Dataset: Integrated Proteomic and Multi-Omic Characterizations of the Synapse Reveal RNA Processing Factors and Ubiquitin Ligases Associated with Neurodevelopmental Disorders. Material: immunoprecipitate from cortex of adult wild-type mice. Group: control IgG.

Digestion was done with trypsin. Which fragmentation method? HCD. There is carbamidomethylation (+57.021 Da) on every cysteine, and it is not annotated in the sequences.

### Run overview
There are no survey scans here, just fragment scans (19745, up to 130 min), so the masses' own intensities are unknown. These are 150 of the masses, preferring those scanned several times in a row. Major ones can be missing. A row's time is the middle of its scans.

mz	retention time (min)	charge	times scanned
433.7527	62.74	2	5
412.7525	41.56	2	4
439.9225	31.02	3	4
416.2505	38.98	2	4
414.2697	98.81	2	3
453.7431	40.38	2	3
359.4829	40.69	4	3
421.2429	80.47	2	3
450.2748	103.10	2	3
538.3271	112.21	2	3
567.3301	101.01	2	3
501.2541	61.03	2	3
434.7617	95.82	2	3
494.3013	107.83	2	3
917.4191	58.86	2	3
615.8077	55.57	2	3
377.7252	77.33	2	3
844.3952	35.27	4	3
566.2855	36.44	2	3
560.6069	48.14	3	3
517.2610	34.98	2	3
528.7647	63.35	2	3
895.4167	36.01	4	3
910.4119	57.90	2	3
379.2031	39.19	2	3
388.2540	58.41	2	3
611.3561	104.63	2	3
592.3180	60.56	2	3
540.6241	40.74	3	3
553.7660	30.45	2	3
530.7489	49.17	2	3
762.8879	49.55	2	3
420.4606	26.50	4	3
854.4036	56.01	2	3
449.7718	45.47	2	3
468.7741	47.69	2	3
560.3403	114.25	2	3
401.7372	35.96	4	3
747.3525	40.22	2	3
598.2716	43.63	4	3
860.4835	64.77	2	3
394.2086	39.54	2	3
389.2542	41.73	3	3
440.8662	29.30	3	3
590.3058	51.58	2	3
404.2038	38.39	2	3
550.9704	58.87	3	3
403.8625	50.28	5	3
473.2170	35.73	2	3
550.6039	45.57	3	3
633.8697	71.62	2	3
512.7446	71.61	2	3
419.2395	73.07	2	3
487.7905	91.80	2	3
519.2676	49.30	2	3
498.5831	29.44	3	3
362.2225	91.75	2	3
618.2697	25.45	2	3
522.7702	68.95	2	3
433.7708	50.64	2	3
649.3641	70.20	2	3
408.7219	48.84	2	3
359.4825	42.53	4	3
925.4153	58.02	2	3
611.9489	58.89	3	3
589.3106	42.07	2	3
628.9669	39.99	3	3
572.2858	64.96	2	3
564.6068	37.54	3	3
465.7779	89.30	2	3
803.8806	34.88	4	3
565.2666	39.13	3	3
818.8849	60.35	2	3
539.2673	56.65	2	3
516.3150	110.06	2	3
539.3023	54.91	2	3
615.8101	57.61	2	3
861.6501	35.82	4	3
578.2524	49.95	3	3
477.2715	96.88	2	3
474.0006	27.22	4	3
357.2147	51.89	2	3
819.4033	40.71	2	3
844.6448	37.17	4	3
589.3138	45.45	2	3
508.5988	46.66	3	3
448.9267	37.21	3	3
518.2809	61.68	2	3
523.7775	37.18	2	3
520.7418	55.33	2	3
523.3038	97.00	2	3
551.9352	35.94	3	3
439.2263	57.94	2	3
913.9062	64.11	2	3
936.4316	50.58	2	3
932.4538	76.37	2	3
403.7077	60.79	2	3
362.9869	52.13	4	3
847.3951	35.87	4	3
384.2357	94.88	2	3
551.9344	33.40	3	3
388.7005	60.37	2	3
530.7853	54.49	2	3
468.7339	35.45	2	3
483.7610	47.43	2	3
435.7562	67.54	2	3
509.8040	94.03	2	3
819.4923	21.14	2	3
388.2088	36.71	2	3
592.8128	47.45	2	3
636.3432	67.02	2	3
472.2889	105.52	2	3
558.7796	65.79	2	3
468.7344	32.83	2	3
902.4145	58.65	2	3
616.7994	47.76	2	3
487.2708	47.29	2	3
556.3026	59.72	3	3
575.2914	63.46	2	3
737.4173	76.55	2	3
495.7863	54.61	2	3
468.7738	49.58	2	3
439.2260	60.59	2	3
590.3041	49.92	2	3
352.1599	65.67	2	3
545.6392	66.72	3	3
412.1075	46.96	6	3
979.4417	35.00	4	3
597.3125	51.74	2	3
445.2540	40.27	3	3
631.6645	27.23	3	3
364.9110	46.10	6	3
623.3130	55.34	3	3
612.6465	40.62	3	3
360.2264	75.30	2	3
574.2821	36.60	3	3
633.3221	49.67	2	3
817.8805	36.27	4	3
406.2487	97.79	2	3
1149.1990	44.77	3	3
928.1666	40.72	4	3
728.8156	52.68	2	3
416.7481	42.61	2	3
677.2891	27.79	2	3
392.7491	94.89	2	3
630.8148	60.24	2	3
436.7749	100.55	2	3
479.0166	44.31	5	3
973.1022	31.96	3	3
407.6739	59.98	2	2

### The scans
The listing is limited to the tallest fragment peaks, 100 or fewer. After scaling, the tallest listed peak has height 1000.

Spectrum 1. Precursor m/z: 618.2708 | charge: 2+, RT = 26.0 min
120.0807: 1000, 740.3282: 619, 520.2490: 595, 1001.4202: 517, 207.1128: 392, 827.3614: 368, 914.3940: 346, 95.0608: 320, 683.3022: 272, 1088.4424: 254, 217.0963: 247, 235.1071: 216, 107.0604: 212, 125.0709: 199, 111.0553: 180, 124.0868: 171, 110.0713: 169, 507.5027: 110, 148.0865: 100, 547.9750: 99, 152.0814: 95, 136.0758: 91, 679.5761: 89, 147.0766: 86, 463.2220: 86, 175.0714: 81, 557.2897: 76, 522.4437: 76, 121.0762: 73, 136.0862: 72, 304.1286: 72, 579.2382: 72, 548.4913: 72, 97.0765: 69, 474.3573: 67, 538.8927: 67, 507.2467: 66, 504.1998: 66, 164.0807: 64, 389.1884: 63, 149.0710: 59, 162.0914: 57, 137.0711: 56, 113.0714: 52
Explained peaks: 120.08 (imm F), 136.08 (imm Y), 147.08 (SS-CO internal), 175.07 (SS internal), 207.11 (a2), 217.10 (b2-H2O), 235.11 (b2), 304.13 (b3-H2O), 463.22 (y5), 520.25 (y6), 683.30 (y7), 740.33 (y8), 827.36 (y9), 914.39 (y10), 1001.42 (y11), 1088.44 (y12)
Possible peptides: {"FSSSSGYGGGSSR": 0.99}
Protein: Keratin, type I cytoskeletal 9 (KRT9, P35527, Homo sapiens) (or a close relative), a common contaminant

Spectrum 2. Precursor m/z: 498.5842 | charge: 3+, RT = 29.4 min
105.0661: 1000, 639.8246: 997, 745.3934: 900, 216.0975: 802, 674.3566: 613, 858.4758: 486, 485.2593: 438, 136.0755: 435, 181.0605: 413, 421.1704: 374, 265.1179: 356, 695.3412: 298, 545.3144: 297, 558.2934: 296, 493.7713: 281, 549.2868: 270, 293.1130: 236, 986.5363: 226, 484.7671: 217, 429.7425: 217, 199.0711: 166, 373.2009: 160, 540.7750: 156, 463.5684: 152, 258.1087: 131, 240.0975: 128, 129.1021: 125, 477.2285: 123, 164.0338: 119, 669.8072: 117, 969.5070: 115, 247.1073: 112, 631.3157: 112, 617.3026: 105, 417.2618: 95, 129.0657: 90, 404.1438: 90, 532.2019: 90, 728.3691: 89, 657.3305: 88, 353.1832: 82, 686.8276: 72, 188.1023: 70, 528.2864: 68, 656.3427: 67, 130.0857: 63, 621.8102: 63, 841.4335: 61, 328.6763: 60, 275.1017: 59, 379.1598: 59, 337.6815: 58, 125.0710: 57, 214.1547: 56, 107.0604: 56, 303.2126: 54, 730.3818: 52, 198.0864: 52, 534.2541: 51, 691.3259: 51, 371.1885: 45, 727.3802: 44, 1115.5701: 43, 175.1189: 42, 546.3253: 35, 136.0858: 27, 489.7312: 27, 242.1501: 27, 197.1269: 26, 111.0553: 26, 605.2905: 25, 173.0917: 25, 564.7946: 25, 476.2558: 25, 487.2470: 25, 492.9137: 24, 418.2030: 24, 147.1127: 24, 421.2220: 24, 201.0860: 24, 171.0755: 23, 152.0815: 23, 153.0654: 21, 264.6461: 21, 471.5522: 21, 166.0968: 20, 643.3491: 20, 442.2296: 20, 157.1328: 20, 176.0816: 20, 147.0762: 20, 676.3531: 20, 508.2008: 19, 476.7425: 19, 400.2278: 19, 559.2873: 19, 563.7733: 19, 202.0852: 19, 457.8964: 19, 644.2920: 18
Explained peaks: 129.10 (y1-H2O), 130.09 (y1-NH3), 136.08 (imm Y), 147.11 (y1), 173.09 (AE-CO internal), 188.10 (a2), 198.09 (b2-H2O), 199.07 (b2-NH3), 201.09 (AE internal), 214.15 (QL-CO internal), 216.10 (b2), 240.10 (EQ-H2O internal), 242.15 (QL internal), 258.11 (EQ internal), 264.65 (y4-NH3++), 265.12 (YE-CO internal), 275.10 (YE-H2O internal), 293.11 (YE internal), 303.21 (y2), 328.68 (y5-H2O++), 337.68 (y5++), 373.20 (y6++), 379.16 (b3), 400.23 (y3-NH3), 421.17 (QYE internal), 429.74 (y7++), 442.23 (EQLA internal), 484.77 (y8-H2O++), 485.26 (y8-NH3++), 493.77 (y8++), 508.20 (b4), 528.29 (y4-NH3), 534.25 (YEQL internal), 545.31 (y4), 549.29 (y9-H2O++), 558.29 (y9++), 631.32 (y10-NH3++), 639.82 (y10++), 656.34 (y5-H2O), 657.33 (y5-NH3), 674.36 (y5), 695.34 (y11-NH3++), 727.38 (y6-H2O), 728.37 (y6-NH3), 745.39 (y6), 858.48 (y7), 969.51 (y8-NH3), 986.54 (y8), 1115.57 (y9)
Possible peptides: {"SQYEQLAEQNRK": 0.99}
Protein: Keratin, type I cytoskeletal 10 (KRT10, P13645, Homo sapiens) (or a close relative), a common contaminant

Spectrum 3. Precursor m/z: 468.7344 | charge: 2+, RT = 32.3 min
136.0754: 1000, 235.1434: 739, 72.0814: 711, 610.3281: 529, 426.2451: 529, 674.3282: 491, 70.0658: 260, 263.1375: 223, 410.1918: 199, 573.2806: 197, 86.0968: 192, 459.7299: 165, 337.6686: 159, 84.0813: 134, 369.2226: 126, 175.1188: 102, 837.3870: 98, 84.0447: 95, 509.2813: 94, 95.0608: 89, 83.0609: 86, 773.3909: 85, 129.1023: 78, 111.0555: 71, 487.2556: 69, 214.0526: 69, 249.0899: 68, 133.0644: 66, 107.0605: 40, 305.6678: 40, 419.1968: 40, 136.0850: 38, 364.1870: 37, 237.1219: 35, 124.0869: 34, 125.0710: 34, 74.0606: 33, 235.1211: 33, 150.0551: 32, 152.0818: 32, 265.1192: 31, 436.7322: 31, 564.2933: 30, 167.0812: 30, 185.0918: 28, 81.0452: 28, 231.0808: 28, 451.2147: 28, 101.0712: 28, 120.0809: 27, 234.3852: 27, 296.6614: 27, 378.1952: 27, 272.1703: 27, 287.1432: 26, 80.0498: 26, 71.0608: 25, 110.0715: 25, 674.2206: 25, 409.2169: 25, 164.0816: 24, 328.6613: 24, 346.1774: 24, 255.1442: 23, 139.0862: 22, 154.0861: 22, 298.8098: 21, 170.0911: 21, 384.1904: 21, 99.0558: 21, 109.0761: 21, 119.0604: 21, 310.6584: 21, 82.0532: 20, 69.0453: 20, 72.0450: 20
Explained peaks: 70.07 (imm P), 72.08 (imm V), 74.06 (imm T), 136.08 (imm Y), 175.12 (y1), 231.08 (TM(ox)-H2O internal), 235.14 (a2), 237.12 (YT-CO internal), 249.09 (TM(ox) internal), 255.14 (y2-NH3), 263.14 (b2), 265.12 (YT internal), 272.17 (y2), 287.14 (y5++), 305.67 (y6-CH4SO++), 328.66 (y6-H2O++), 337.67 (y6++), 346.18 (b3-H2O), 364.19 (b3), 369.22 (y3), 409.22 (y4-NH3), 410.19 (y7-H2O++), 419.20 (y7++), 426.25 (y4), 436.73 (p-CH4SO++), 459.73 (p-H2O++), 509.28 (y5-CH4SO), 573.28 (y5), 610.33 (y6-CH4SO), 674.33 (y6), 773.39 (y7-CH4SO), 837.39 (y7)
Possible peptides: {"VYTM(ox)GPPR": 0.99}

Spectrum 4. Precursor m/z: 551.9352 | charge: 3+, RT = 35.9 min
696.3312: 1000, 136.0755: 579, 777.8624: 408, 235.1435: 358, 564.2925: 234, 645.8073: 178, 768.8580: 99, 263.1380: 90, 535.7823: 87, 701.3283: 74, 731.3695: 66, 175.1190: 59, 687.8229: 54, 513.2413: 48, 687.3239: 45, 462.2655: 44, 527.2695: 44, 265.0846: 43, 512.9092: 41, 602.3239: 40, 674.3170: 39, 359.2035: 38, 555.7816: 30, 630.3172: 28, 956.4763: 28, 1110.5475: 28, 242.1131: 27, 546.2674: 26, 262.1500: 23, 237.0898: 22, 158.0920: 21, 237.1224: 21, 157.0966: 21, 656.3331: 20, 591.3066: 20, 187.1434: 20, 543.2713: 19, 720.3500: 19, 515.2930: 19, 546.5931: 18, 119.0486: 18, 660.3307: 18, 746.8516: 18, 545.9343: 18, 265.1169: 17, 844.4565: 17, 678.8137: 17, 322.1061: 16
Against scan 3, the neutral mass is about 717.33 Da heavier. Recurring here: scan 3's b2 and y1. Shifted by that mass, divided by the ion's charge: scan 3's y5++ to 645.81 (y11++ here), y6++ to 696.33 (y12++ here), y7++ to 777.86 (y13++ here).
Explained peaks: 136.08 (imm Y), 158.09 (y1-NH3), 175.12 (y1), 235.14 (a2), 237.09 (TM(diox)-CO internal), 237.12 (YT-CO internal), 262.15 (y2), 263.14 (b2), 265.08 (TM(diox) internal), 265.12 (YT internal), 322.11 (TM(diox)G internal), 462.27 (y4), 527.27 (y9-NH3++), 535.78 (y9++), 545.93 (p-H2O+++), 546.27 (p-H2O+++ 13C), 555.78 (y10-NH3++), 564.29 (y10++), 591.31 (y5), 645.81 (y11++), 687.32 (y12-H2O++), 687.82 (b12-H2O++), 696.33 (y12++), 720.35 (y6), 768.86 (y13-H2O++), 777.86 (y13++), 956.48 (y8-NH3), 1110.55 (y10-NH3)
Possible peptides: {"VYTM(diox)GPPREELSSR": 0.90}

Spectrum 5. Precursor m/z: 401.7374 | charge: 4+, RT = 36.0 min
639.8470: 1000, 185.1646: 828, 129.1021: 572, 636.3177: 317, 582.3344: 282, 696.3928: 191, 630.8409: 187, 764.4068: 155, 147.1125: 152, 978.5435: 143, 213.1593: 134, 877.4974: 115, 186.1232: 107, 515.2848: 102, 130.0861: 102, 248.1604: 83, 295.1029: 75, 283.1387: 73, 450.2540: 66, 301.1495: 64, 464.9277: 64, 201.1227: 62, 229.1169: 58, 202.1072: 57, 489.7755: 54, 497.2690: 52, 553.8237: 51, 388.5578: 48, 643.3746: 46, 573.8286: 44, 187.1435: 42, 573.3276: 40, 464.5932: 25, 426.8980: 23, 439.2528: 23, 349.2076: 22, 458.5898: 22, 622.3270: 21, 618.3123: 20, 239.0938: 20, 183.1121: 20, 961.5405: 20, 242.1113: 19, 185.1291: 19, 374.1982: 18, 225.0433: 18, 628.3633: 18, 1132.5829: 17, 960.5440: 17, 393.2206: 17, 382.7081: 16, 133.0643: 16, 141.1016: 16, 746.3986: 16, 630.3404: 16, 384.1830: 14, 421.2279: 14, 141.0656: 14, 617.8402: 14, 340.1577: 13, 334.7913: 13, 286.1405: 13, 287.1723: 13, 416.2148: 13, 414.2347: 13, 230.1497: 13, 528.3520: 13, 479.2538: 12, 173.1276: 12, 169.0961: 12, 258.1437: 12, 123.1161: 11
Explained peaks: 129.10 (y1-H2O), 130.09 (y1-NH3), 147.11 (y1), 185.16 (a2), 186.12 (GK internal), 201.12 (IN(deam)-CO internal), 213.16 (b2), 229.12 (IN(deam) internal), 230.15 (y2-H2O), 248.16 (y2), 286.14 (IN(deam)G internal), 287.17 (GKT internal), 301.15 (N(deam)GK internal), 349.21 (y3), 374.20 (y7-NH3++), 382.71 (y7++), 388.56 (y11+++), 414.23 (IN(deam)GK internal), 416.21 (KGET internal), 426.90 (y12+++), 439.25 (y8++), 450.25 (y4), 464.59 (y13+++), 489.78 (y9++), 553.82 (y10++), 573.33 (y11-H2O++), 573.83 (y11-H2O++ 13C), 582.33 (y11++), 618.31 (y6-H2O), 628.36 (b12++), 630.84 (y12-H2O++), 636.32 (y6), 639.85 (y12++), 696.39 (y13++), 746.40 (y7-H2O), 764.41 (y7), 877.50 (y8), 978.54 (y9)
Possible peptides: {"LVIN(deam)GKTLKGETTTK": 0.99}
Protein: Immunoglobulin G-binding protein G (spg, P06654, Streptococcus sp.), a common contaminant

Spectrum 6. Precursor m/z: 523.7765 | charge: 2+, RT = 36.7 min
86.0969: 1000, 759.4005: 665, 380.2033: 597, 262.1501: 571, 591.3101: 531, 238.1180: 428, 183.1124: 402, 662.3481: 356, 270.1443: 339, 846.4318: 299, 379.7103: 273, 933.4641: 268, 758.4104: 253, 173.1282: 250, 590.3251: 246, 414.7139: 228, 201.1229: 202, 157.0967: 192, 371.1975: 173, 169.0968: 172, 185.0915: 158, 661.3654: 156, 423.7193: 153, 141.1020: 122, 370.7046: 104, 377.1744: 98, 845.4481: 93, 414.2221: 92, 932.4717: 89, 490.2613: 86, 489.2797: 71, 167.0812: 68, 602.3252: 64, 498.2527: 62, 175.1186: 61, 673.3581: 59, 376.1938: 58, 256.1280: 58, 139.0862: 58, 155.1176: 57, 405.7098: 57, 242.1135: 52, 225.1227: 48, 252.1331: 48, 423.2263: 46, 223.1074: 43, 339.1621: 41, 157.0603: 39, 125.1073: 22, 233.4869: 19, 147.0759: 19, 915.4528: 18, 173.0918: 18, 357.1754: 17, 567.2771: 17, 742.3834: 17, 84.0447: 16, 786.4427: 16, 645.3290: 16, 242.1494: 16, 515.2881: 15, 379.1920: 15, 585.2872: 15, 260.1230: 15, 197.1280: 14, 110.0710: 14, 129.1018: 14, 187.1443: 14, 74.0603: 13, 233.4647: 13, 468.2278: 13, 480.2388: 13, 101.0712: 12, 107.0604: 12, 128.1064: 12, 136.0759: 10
Explained peaks: 74.06 (imm T), 86.10 (imm L/I), 141.10 (PA-CO internal), 157.10 (SP-CO internal), 167.08 (SP-H2O internal), 169.10 (PA internal), 173.09 (AT internal), 173.13 (a2), 175.12 (y1), 183.11 (b2-H2O), 185.09 (SP internal), 201.12 (b2), 238.12 (SPA-H2O internal), 256.13 (SPA internal), 262.15 (y2), 270.14 (b3-H2O), 357.18 (SPAT internal), 371.20 (y7-H2O++), 377.17 (y3), 380.20 (y7++), 414.71 (y8-H2O++), 423.72 (y8++), 490.26 (y4), 498.25 (PATLN(deam) internal), 585.29 (PATLN(deam)S internal), 591.31 (y5), 662.35 (y6), 759.40 (y7), 846.43 (y8), 915.45 (y9-H2O), 933.46 (y9)
Possible peptides: {"LSSPATLN(deam)SR": 0.95}
Protein: Trypsin (P00761, Sus scrofa), a common contaminant

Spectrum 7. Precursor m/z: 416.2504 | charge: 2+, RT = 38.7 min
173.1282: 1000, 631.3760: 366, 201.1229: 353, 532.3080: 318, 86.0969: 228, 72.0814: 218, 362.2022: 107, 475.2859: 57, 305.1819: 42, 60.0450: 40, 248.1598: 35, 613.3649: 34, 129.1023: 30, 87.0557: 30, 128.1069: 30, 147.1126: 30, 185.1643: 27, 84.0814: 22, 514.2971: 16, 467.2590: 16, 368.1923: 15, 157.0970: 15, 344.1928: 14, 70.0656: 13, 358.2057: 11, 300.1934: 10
Explained peaks: 60.05 (a1), 72.08 (imm V), 84.08 (imm K-NH3), 86.10 (imm L/I), 129.10 (y1-H2O), 147.11 (y1), 157.10 (VG internal), 173.13 (a2), 201.12 (b2), 248.16 (y2), 300.19 (b3), 305.18 (y3), 344.19 (y4-H2O), 362.20 (y4), 475.29 (y5), 514.30 (y6-H2O), 532.31 (y6), 613.36 (y7-H2O), 631.38 (y7)
Possible peptides: {"SLVGLGGTK": 0.99}
Protein: Keratin, type II cytoskeletal 2 epidermal (KRT2, P35908, Homo sapiens) (or a close relative), a common contaminant

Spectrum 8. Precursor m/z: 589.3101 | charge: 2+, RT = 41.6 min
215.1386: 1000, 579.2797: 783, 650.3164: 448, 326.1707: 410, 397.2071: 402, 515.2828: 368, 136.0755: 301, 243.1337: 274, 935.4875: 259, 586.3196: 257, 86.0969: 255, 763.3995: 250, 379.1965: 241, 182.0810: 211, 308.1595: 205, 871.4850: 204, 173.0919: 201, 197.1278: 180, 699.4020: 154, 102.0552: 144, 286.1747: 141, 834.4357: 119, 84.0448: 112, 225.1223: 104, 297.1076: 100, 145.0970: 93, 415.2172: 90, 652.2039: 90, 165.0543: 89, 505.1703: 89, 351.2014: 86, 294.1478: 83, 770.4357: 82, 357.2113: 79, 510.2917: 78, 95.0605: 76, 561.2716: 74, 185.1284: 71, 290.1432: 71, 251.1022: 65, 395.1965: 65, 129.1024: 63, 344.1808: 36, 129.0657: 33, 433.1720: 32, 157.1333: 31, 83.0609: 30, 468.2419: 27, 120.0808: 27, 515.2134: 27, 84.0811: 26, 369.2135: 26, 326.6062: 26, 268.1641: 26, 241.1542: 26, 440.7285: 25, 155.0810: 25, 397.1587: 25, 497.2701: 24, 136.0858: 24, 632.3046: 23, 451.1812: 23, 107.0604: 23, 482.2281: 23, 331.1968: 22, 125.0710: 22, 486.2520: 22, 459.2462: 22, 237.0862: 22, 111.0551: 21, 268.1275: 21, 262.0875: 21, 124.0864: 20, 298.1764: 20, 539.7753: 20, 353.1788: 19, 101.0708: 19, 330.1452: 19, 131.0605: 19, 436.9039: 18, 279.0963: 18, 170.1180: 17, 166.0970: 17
Explained peaks: 84.04 (imm E-H2O), 84.08 (imm K-NH3), 86.10 (imm L/I), 102.06 (a1), 129.10 (y1-H2O), 145.10 (TA-CO internal), 155.08 (TA-H2O internal), 157.13 (AL-CO internal), 173.09 (TA internal), 185.13 (AL internal), 215.14 (a2), 225.12 (b2-H2O), 243.13 (b2), 268.16 (ITA-H2O internal), 286.17 (ITA internal), 290.14 (y5++), 294.15 (y2), 326.17 (b3-H2O), 331.20 (y3-CH4SO), 344.18 (b3), 357.21 (TALA internal), 369.21 (LAPS internal), 395.20 (y3), 397.21 (b4-H2O), 415.22 (b4), 433.17 (PSTM(ox) internal), 468.24 (y9++), 482.23 (y4), 510.29 (b5-H2O), 515.28 (y5-CH4SO), 561.27 (y5-H2O), 579.28 (y5), 586.32 (y6-CH4SO), 632.30 (y6-H2O), 650.32 (y6), 699.40 (y7-CH4SO), 763.40 (y7), 770.44 (y8-CH4SO), 834.44 (y8), 871.49 (y9-CH4SO), 935.49 (y9)
Possible peptides: {"EITALAPSTM(ox)K": 0.99}
Protein: Actin, cytoplasmic 2 (Actg1, P63260, Mus musculus) (or a close relative)

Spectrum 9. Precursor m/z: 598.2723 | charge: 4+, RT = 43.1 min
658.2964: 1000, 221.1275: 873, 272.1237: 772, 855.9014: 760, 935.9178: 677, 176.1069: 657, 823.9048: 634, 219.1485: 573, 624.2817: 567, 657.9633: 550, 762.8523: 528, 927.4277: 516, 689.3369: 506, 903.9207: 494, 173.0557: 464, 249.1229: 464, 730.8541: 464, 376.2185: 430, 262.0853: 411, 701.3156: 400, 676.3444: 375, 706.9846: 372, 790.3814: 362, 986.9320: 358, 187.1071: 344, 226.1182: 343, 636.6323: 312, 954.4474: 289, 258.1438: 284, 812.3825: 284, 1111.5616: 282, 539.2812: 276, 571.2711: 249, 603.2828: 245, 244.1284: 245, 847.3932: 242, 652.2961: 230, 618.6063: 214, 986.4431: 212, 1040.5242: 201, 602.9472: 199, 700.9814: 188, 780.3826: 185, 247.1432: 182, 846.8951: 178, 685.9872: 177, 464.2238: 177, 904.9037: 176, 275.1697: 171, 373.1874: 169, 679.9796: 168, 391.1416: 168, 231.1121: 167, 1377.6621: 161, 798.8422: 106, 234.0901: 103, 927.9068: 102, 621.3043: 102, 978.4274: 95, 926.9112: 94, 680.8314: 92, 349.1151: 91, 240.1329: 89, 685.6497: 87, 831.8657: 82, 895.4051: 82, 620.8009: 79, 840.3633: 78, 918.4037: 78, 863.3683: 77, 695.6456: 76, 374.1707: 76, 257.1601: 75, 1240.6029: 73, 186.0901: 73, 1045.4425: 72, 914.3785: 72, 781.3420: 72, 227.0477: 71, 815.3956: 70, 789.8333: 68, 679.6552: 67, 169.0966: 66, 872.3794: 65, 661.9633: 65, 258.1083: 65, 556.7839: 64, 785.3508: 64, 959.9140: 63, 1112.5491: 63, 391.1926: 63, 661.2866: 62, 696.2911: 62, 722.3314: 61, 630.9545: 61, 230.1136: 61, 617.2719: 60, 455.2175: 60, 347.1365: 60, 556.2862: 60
Explained peaks: 169.10 (SV-H2O internal), 173.06 (b2), 187.11 (SV internal), 219.15 (VF-CO internal), 221.13 (FT-CO internal), 226.12 (y5+++), 230.11 (TQ internal), 231.11 (FT-H2O internal), 234.09 (TC-CO internal), 244.13 (a3), 247.14 (VF internal), 249.12 (FT internal), 257.16 (y2-H2O), 258.14 (y2-NH3), 262.09 (TC internal), 272.12 (b3), 275.17 (y2), 347.14 (CSV internal), 349.12 (TCS internal), 376.22 (y3), 455.22 (y7-H2O++), 464.22 (y7++), 539.28 (y4), 556.29 (y9++), 556.78 (y9++ 13C), 620.80 (y10++), 621.30 (y10++ 13C), 624.28 (y15+++), 657.96 (y16+++), 658.30 (y16+++ 13C), 676.34 (y5), 689.34 (y11++), 706.98 (y17+++), 730.85 (y12-CH4SO++), 762.85 (y12++), 780.38 (y13-CH4SO++), 790.38 (y6), 812.38 (y13++), 823.90 (y14-CH4SO++), 846.90 (y14-H2O++), 847.39 (y14-NH3++), 855.90 (y14++), 903.92 (y15-CH4SO++), 926.91 (y15-H2O++), 935.92 (y15++), 954.45 (y16-CH4SO++), 986.44 (y16++), 1040.52 (y8), 1111.56 (y9), 1240.60 (y10), 1377.66 (y11)
Possible peptides: {"GDVFTCSVM(ox)HEALHNHYTQK": 0.99}

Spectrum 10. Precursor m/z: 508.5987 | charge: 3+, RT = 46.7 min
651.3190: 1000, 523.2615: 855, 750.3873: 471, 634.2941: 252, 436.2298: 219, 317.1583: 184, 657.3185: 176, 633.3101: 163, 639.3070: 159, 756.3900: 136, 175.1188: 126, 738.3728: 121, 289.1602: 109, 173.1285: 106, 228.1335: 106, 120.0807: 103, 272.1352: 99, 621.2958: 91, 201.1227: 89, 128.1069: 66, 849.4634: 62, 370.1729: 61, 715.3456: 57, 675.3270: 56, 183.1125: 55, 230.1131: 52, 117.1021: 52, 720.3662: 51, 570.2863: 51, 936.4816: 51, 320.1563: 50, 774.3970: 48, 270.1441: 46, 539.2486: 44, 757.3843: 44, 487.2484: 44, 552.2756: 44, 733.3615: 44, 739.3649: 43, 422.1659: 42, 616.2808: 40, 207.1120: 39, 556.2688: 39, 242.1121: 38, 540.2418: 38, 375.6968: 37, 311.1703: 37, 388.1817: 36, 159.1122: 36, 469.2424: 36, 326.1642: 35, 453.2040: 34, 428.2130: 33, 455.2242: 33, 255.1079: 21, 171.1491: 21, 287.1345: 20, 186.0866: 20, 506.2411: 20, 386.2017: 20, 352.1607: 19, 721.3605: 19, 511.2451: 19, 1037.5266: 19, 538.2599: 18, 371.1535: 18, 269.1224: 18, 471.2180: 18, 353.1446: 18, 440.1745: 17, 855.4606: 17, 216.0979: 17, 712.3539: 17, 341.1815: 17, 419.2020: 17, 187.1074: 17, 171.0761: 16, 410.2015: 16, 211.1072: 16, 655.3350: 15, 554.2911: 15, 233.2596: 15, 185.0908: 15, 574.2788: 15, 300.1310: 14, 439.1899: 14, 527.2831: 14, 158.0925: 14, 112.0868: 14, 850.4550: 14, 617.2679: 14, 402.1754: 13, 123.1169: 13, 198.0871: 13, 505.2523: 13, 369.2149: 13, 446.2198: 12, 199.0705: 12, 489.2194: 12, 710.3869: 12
Explained peaks: 112.09 (imm R-NH3), 120.08 (imm F), 158.09 (y1-NH3), 159.11 (SV-CO internal), 173.13 (a2), 175.12 (y1), 183.11 (b2-H2O), 186.09 (QG internal), 187.11 (SV internal), 198.09 (QS-H2O internal), 201.12 (b2), 216.10 (QS internal), 228.13 (VQ internal), 230.11 (TQ internal), 269.12 (TQG-H2O internal), 272.14 (y2-NH3), 287.13 (TQG internal), 289.16 (y2), 311.17 (b3-H2O), 317.16 (y5-H2O++), 326.16 (y5++), 375.70 (y6++), 386.20 (b4), 388.18 (TQGT internal), 419.20 (y3-NH3), 436.23 (y3), 469.24 (b5-H2O), 487.25 (b5), 505.25 (y4-H2O), 506.24 (y4-NH3), 523.26 (y4), 570.29 (b6-H2O), 633.31 (y5-H2O), 634.29 (y5-NH3), 651.32 (y5), 657.32 (b7-H2O), 675.33 (b7), 733.36 (y6-NH3), 750.39 (y6), 756.39 (b8-H2O), 774.40 (b8), 849.46 (y7), 855.46 (b9-H2O), 936.48 (y8), 1037.53 (y9)
Possible peptides: {"VTQGTTSVVQSFNR": 0.99}

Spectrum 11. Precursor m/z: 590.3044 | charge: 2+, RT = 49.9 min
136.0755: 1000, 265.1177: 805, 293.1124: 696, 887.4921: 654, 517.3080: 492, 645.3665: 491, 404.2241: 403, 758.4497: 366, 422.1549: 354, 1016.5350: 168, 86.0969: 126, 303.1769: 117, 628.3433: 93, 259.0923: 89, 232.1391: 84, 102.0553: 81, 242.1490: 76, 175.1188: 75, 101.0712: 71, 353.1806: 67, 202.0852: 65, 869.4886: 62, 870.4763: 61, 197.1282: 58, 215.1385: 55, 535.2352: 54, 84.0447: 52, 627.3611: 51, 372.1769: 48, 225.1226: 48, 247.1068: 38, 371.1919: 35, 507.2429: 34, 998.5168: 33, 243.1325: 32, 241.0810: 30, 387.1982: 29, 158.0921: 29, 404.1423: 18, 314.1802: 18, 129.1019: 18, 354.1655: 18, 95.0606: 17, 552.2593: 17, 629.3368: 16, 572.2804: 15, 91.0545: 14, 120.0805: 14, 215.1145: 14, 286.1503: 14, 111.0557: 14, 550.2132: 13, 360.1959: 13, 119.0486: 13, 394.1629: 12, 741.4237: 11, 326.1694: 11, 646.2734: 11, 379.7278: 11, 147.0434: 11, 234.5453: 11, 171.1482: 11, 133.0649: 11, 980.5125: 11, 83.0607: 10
Explained peaks: 84.04 (imm E-H2O), 86.10 (imm L/I), 101.07 (imm Q), 102.06 (imm E), 136.08 (imm Y), 158.09 (y1-NH3), 175.12 (y1), 197.13 (IT-H2O internal), 215.11 (y2-NH3), 215.14 (IT internal), 225.12 (EL-H2O internal), 232.14 (y2), 241.08 (EE-H2O internal), 242.15 (LQ internal), 243.13 (EL internal), 259.09 (EE internal), 265.12 (a2), 286.15 (y3-NH3), 293.11 (b2), 303.18 (y3), 314.18 (y6-H2O++), 353.18 (ELQ-H2O internal), 354.17 (EEL-H2O internal), 371.19 (ELQ internal), 372.18 (EEL internal), 379.73 (y7++), 387.20 (y4-NH3), 394.16 (a3), 404.14 (b3-H2O), 404.22 (y4), 422.15 (b3), 507.24 (a4), 517.31 (y5), 535.24 (b4), 627.36 (y6-H2O), 628.34 (y6-NH3), 645.37 (y6), 646.27 (b5-NH3), 741.42 (y7-NH3), 758.45 (y7), 869.49 (y8-H2O), 887.49 (y8), 998.52 (y9-H2O), 1016.54 (y9)
Possible peptides: {"YEELQITAGR": 0.99}
Protein: Keratin, type II cytoskeletal 1 (KRT1, P04264, Homo sapiens) (or a close relative), a common contaminant

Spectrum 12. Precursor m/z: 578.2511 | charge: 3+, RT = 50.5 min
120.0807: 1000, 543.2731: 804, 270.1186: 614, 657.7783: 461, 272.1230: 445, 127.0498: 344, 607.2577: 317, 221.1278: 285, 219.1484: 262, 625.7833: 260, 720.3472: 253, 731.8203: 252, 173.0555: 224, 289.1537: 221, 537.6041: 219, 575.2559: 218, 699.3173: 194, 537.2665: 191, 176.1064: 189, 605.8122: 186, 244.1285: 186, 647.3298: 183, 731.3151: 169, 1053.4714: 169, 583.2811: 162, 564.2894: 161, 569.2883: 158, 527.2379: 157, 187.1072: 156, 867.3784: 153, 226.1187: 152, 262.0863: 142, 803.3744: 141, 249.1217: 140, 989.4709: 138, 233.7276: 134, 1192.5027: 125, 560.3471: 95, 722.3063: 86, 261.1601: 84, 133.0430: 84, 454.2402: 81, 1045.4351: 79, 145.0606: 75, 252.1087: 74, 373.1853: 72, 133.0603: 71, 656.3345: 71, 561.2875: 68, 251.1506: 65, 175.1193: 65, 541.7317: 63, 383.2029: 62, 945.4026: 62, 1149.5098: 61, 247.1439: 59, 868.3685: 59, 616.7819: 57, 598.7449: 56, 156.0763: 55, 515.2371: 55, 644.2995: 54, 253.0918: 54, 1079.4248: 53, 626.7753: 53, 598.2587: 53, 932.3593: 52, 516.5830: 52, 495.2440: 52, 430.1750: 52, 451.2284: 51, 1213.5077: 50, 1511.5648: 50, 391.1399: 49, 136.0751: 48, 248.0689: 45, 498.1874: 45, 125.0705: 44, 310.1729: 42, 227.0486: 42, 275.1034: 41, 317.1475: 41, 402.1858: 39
Against scan 9, the neutral mass is about 657.33 Da lighter. Recurring here: that scan's b2 and b3. Shifted by that mass, divided by the ion's charge: that scan's y8 to 383.20 (y3 here), y9 to 454.24 (y4 here), y10 to 583.28 (y5 here), y11 to 720.35 (y6 here), y14++ to 527.24 (y9++ here).
Explained peaks: 120.08 (imm F), 127.05 (y2-NH3++), 133.04 (imm C(cam)), 133.06 (y1), 145.06 (a2), 173.06 (b2), 187.11 (SV internal), 219.15 (VF-CO internal), 221.13 (FT-CO internal), 244.13 (a3), 247.14 (VF internal), 248.07 (CS internal), 249.12 (FT internal), 251.15 (LH internal), 252.11 (y2-H2O), 253.09 (y2-NH3), 262.09 (TC internal), 270.12 (y2), 272.12 (b3), 383.20 (y3), 451.23 (HEAL internal), 454.24 (y4), 495.24 (y9-CH4SO++), 527.24 (y9++), 575.26 (y10-CH4SO++), 583.28 (y5), 598.26 (y10-H2O++), 598.74 (y10-NH3++), 607.26 (y10++), 625.78 (y11-CH4SO++), 657.78 (y11++), 699.32 (y12-CH4SO++), 720.35 (y6), 722.31 (y12-H2O++), 731.32 (y12++), 731.82 (y12++ 13C), 803.37 (y7-CH4SO), 867.38 (y7), 989.47 (y9-CH4SO), 1053.47 (y9), 1149.51 (y10-CH4SO), 1213.51 (y10)
Possible peptides: {"GDVFTCSVM(ox)HEALHN": 0.99}

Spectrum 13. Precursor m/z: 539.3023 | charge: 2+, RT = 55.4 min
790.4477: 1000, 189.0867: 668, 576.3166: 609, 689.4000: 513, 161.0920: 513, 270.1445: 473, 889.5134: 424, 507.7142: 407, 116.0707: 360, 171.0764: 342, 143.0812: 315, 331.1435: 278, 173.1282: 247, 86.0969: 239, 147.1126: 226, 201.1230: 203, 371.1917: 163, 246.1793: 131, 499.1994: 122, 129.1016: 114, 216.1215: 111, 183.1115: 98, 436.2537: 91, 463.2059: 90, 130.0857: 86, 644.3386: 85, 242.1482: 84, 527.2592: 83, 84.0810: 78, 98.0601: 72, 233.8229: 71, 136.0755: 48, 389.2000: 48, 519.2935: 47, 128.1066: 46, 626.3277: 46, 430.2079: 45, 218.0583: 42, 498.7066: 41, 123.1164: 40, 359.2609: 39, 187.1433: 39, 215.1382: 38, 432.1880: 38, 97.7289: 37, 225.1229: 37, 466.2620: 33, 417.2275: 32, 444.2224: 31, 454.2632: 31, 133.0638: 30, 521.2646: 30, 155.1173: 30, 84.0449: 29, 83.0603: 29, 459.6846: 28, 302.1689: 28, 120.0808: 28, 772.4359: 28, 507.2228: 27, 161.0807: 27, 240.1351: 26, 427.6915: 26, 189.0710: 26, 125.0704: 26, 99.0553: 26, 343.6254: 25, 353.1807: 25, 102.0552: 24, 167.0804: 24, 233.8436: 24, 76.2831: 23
Explained peaks: 84.08 (imm K-NH3), 86.10 (imm L/I), 129.10 (y1-H2O), 130.09 (y1-NH3), 147.11 (y1), 161.09 (a2), 171.08 (b2-H2O), 173.13 (SL-CO internal), 183.11 (SL-H2O internal), 189.09 (b2), 201.12 (SL internal), 246.18 (y2), 331.14 (ACV internal), 371.19 (b4-H2O), 389.20 (b4), 430.21 (ACVV internal), 436.25 (y8-H2O++), 576.32 (y5), 689.40 (y6), 889.51 (y8)
Possible peptides: {"TSSLLACVVK": 0.95}
Protein: Protein transport protein Sec31B (Sec31b, Q3TZ89, Mus musculus)

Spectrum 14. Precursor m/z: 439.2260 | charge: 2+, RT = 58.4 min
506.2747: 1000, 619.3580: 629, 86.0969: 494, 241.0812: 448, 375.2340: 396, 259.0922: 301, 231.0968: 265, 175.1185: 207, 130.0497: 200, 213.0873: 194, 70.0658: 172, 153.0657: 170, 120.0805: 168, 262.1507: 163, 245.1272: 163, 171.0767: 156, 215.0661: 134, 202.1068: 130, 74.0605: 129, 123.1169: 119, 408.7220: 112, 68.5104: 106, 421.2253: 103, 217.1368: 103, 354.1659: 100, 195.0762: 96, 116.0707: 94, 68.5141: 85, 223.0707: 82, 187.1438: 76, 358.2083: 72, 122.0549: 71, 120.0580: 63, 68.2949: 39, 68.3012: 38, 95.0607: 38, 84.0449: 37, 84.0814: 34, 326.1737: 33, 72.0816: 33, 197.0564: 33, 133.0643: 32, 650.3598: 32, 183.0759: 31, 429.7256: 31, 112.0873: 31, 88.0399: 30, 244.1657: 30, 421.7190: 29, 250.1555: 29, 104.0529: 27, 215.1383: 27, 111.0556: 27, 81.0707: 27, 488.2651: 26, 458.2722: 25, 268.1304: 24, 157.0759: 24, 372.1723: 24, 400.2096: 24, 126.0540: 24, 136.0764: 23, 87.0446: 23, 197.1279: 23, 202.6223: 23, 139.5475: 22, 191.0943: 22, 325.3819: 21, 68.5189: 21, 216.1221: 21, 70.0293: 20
Explained peaks: 84.04 (imm E-H2O), 86.10 (imm L/I), 104.05 (imm M), 112.09 (imm R-NH3), 175.12 (y1), 231.10 (a2), 241.08 (b2-H2O), 245.13 (y4-NH3++), 259.09 (b2), 354.17 (b3-H2O), 372.17 (b3), 488.27 (y4-H2O), 506.27 (y4), 619.36 (y5)
Possible peptides: {"EEIAM(ox)LR": 0.65}
Protein: POTE ankyrin domain family member E (POTEE, Q6S8J3, Homo sapiens) (or a close relative), if the peptide is right

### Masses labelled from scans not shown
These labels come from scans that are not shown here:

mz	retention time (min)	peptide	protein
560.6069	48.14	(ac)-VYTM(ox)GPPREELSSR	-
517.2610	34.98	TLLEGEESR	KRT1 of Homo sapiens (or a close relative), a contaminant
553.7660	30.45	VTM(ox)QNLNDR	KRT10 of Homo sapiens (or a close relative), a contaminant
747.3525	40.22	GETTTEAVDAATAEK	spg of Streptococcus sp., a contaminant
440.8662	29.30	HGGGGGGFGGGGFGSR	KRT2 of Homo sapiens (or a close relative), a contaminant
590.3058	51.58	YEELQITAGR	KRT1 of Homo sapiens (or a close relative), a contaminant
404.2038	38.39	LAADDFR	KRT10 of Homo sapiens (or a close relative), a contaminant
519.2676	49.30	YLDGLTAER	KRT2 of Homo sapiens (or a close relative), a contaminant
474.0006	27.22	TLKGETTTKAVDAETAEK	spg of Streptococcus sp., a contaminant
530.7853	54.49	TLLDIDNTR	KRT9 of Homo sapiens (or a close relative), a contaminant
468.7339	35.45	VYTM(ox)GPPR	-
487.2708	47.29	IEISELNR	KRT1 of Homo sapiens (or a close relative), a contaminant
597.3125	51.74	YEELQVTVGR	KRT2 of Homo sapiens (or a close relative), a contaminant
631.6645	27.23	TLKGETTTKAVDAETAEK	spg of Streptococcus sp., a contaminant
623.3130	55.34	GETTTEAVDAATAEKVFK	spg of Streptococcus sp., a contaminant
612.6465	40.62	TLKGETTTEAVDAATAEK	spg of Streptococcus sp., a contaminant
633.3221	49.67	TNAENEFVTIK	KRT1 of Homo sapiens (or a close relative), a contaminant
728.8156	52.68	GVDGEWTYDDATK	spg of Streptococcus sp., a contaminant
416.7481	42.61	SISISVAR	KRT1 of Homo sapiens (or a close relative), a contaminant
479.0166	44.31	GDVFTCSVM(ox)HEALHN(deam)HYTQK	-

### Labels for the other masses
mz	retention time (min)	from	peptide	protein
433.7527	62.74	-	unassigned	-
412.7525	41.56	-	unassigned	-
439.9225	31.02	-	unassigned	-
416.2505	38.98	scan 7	SLVGLGGTK	KRT2 of Homo sapiens (or a close relative), a contaminant
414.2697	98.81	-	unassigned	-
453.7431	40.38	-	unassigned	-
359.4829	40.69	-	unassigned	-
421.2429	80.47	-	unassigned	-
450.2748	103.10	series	likely a PEG-type polymer or detergent, in a series with steps of C2H4O	-
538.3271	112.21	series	likely a PEG-type polymer or detergent, in a series with steps of C2H4O	-
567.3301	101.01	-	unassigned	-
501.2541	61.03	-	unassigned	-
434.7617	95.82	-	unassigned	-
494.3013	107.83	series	likely a PEG-type polymer or detergent, in a series with steps of C2H4O	-
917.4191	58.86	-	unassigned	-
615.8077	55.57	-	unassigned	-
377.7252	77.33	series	likely a PEG-type polymer or detergent, in a series with steps of C2H4O	-
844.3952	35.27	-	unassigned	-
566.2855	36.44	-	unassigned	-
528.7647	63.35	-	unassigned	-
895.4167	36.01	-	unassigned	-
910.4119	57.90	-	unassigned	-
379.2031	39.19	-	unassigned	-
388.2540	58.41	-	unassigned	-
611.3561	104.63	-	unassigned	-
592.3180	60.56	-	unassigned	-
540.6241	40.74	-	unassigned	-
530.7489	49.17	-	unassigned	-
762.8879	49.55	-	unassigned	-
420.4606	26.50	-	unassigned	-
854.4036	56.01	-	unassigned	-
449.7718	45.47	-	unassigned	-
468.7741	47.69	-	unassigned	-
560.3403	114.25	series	likely a PEG-type polymer or detergent, in a series with steps of C2H4O	-
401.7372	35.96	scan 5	LVIN(deam)GKTLKGETTTK	spg of Streptococcus sp., a contaminant
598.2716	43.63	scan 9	GDVFTCSVM(ox)HEALHNHYTQK	-
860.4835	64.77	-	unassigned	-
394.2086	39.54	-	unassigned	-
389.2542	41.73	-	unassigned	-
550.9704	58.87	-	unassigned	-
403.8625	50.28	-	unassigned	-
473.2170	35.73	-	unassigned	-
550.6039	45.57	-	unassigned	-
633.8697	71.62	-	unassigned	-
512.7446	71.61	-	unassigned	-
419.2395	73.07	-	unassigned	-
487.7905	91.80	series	likely a PEG-type polymer or detergent, in a series with steps of C2H4O	-
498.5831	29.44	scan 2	SQYEQLAEQNRK	KRT10 of Homo sapiens (or a close relative), a contaminant
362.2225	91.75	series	likely a PEG-type polymer or detergent, in a series with steps of C2H4O	-
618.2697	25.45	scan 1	FSSSSGYGGGSSR	KRT9 of Homo sapiens (or a close relative), a contaminant
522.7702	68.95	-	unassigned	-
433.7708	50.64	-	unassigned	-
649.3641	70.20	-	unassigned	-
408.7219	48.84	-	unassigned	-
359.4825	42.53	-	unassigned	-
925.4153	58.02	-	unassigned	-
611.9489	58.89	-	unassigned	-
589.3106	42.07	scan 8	EITALAPSTM(ox)K	Actg1 (or a close relative)
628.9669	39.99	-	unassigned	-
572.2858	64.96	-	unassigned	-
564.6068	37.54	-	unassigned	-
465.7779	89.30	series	likely a PEG-type polymer or detergent, in a series with steps of C2H4O	-
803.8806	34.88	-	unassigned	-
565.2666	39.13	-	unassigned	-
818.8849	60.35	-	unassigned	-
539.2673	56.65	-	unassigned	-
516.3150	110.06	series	likely a PEG-type polymer or detergent, in a series with steps of C2H4O	-
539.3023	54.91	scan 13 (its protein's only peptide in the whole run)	TSSLLACVVK	Sec31b (rests on one peptide)
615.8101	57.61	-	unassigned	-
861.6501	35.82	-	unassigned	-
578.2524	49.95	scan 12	GDVFTCSVM(ox)HEALHN	-
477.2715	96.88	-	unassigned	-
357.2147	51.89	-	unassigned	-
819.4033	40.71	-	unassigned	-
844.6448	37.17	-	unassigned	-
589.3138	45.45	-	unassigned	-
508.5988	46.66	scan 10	VTQGTTSVVQSFNR	-
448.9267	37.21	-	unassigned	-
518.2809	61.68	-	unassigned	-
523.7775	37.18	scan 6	LSSPATLN(deam)SR	Trypsin (P00761) of Sus scrofa, a contaminant
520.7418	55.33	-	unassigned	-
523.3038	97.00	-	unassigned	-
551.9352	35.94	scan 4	VYTM(diox)GPPREELSSR	-
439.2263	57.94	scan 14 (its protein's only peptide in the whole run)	EEIAM(ox)LR (uncertain)	POTEE (or a close relative), if the peptide is right (rests on one peptide)
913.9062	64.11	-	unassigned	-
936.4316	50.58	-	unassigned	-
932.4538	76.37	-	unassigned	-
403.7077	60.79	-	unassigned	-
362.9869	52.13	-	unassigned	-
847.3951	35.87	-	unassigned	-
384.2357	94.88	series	likely a PEG-type polymer or detergent, in a series with steps of C2H4O	-
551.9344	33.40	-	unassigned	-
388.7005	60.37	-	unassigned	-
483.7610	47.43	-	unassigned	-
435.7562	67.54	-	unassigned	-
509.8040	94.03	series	likely a PEG-type polymer or detergent, in a series with steps of C2H4O	-
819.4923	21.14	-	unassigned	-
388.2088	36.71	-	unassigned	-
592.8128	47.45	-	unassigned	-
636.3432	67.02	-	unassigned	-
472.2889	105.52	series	likely a PEG-type polymer or detergent, in a series with steps of C2H4O	-
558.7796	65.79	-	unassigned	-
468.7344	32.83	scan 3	VYTM(ox)GPPR	-
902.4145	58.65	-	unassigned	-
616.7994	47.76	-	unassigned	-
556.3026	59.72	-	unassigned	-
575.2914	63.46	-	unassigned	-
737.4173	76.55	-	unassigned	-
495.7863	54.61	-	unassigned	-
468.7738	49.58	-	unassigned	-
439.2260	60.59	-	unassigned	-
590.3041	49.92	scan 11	YEELQITAGR	KRT1 of Homo sapiens (or a close relative), a contaminant
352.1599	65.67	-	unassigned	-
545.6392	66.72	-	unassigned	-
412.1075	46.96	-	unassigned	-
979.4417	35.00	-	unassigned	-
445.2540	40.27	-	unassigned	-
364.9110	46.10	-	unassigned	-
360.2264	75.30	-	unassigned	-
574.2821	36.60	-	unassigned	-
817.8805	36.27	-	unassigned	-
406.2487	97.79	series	likely a PEG-type polymer or detergent, in a series with steps of C2H4O	-
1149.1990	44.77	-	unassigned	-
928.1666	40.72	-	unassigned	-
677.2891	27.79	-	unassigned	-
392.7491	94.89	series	likely a PEG-type polymer or detergent, in a series with steps of C2H4O	-
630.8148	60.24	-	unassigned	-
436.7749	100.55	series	likely a PEG-type polymer or detergent, in a series with steps of C2H4O	-
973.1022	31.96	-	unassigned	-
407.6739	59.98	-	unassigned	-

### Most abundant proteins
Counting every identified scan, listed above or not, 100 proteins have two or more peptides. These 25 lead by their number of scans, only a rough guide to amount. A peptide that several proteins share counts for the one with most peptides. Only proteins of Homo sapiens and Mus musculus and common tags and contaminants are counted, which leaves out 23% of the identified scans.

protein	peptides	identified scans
Keratin, type II cytoskeletal 1 (KRT1, P04264, Homo sapiens), a common contaminant	40	93
Trypsin (P00761, Sus scrofa), a common contaminant	8	87
Keratin, type I cytoskeletal 10 (KRT10, P13645, Homo sapiens), a common contaminant	29	81
Keratin, type II cytoskeletal 2 epidermal (KRT2, P35908, Homo sapiens), a common contaminant	31	61
Immunoglobulin G-binding protein G (spg, P06654, Streptococcus sp.), a common contaminant	19	58
Keratin, type I cytoskeletal 9 (KRT9, P35527, Homo sapiens), a common contaminant	25	51
Actin, cytoplasmic 2 (Actg1, P63260, Mus musculus) (or a close relative)	17	45
Keratin, type II cytoskeletal 5 (KRT5, P13647, Homo sapiens), a common contaminant	11	17
Desmoplakin (DSP, P15924, Homo sapiens)	15	15
Myosin-2 (Myh2, G3UW82, Mus musculus)	12	15
Clathrin heavy chain 1 (Cltc, Q68FD5, Mus musculus)	13	14
Sodium/potassium-transporting ATPase subunit alpha-3 (Atp1a3, Q6PIC6, Mus musculus)	13	14
Keratin, type I cytoskeletal 16 (KRT16, P08779, Homo sapiens), a common contaminant	10	13
Actin, alpha skeletal muscle (Acta1, P68134, Mus musculus)	8	13
Keratin, type II cytoskeletal 6A (KRT6A, P02538, Homo sapiens), a common contaminant	10	12
Glyceraldehyde-3-phosphate dehydrogenase (GAPDH, P04406, Homo sapiens)	9	12
Fructose-bisphosphate aldolase A (Aldoa, P05064, Mus musculus)	11	11
Isoform 4 of Myelin basic protein (Mbp, P04370-4, Mus musculus) (or a close relative)	7	11
Glyceraldehyde-3-phosphate dehydrogenase (Gapdh, P16858, Mus musculus)	4	10
Dihydropyrimidinase-related protein 2 (Dpysl2, O08553, Mus musculus)	7	7
Heat shock cognate 71 kDa protein (Hspa8, P63017, Mus musculus)	7	7
Spectrin alpha chain, non-erythrocytic 1 (Sptan1, P16546, Mus musculus)	7	7
Keratin, type I cytoskeletal 14 (KRT14, P02533, Homo sapiens), a common contaminant	6	7
2',3'-cyclic-nucleotide 3'-phosphodiesterase (Cnp, P16330, Mus musculus)	6	6
Junction plakoglobin (Jup, Q02257, Mus musculus)	5	5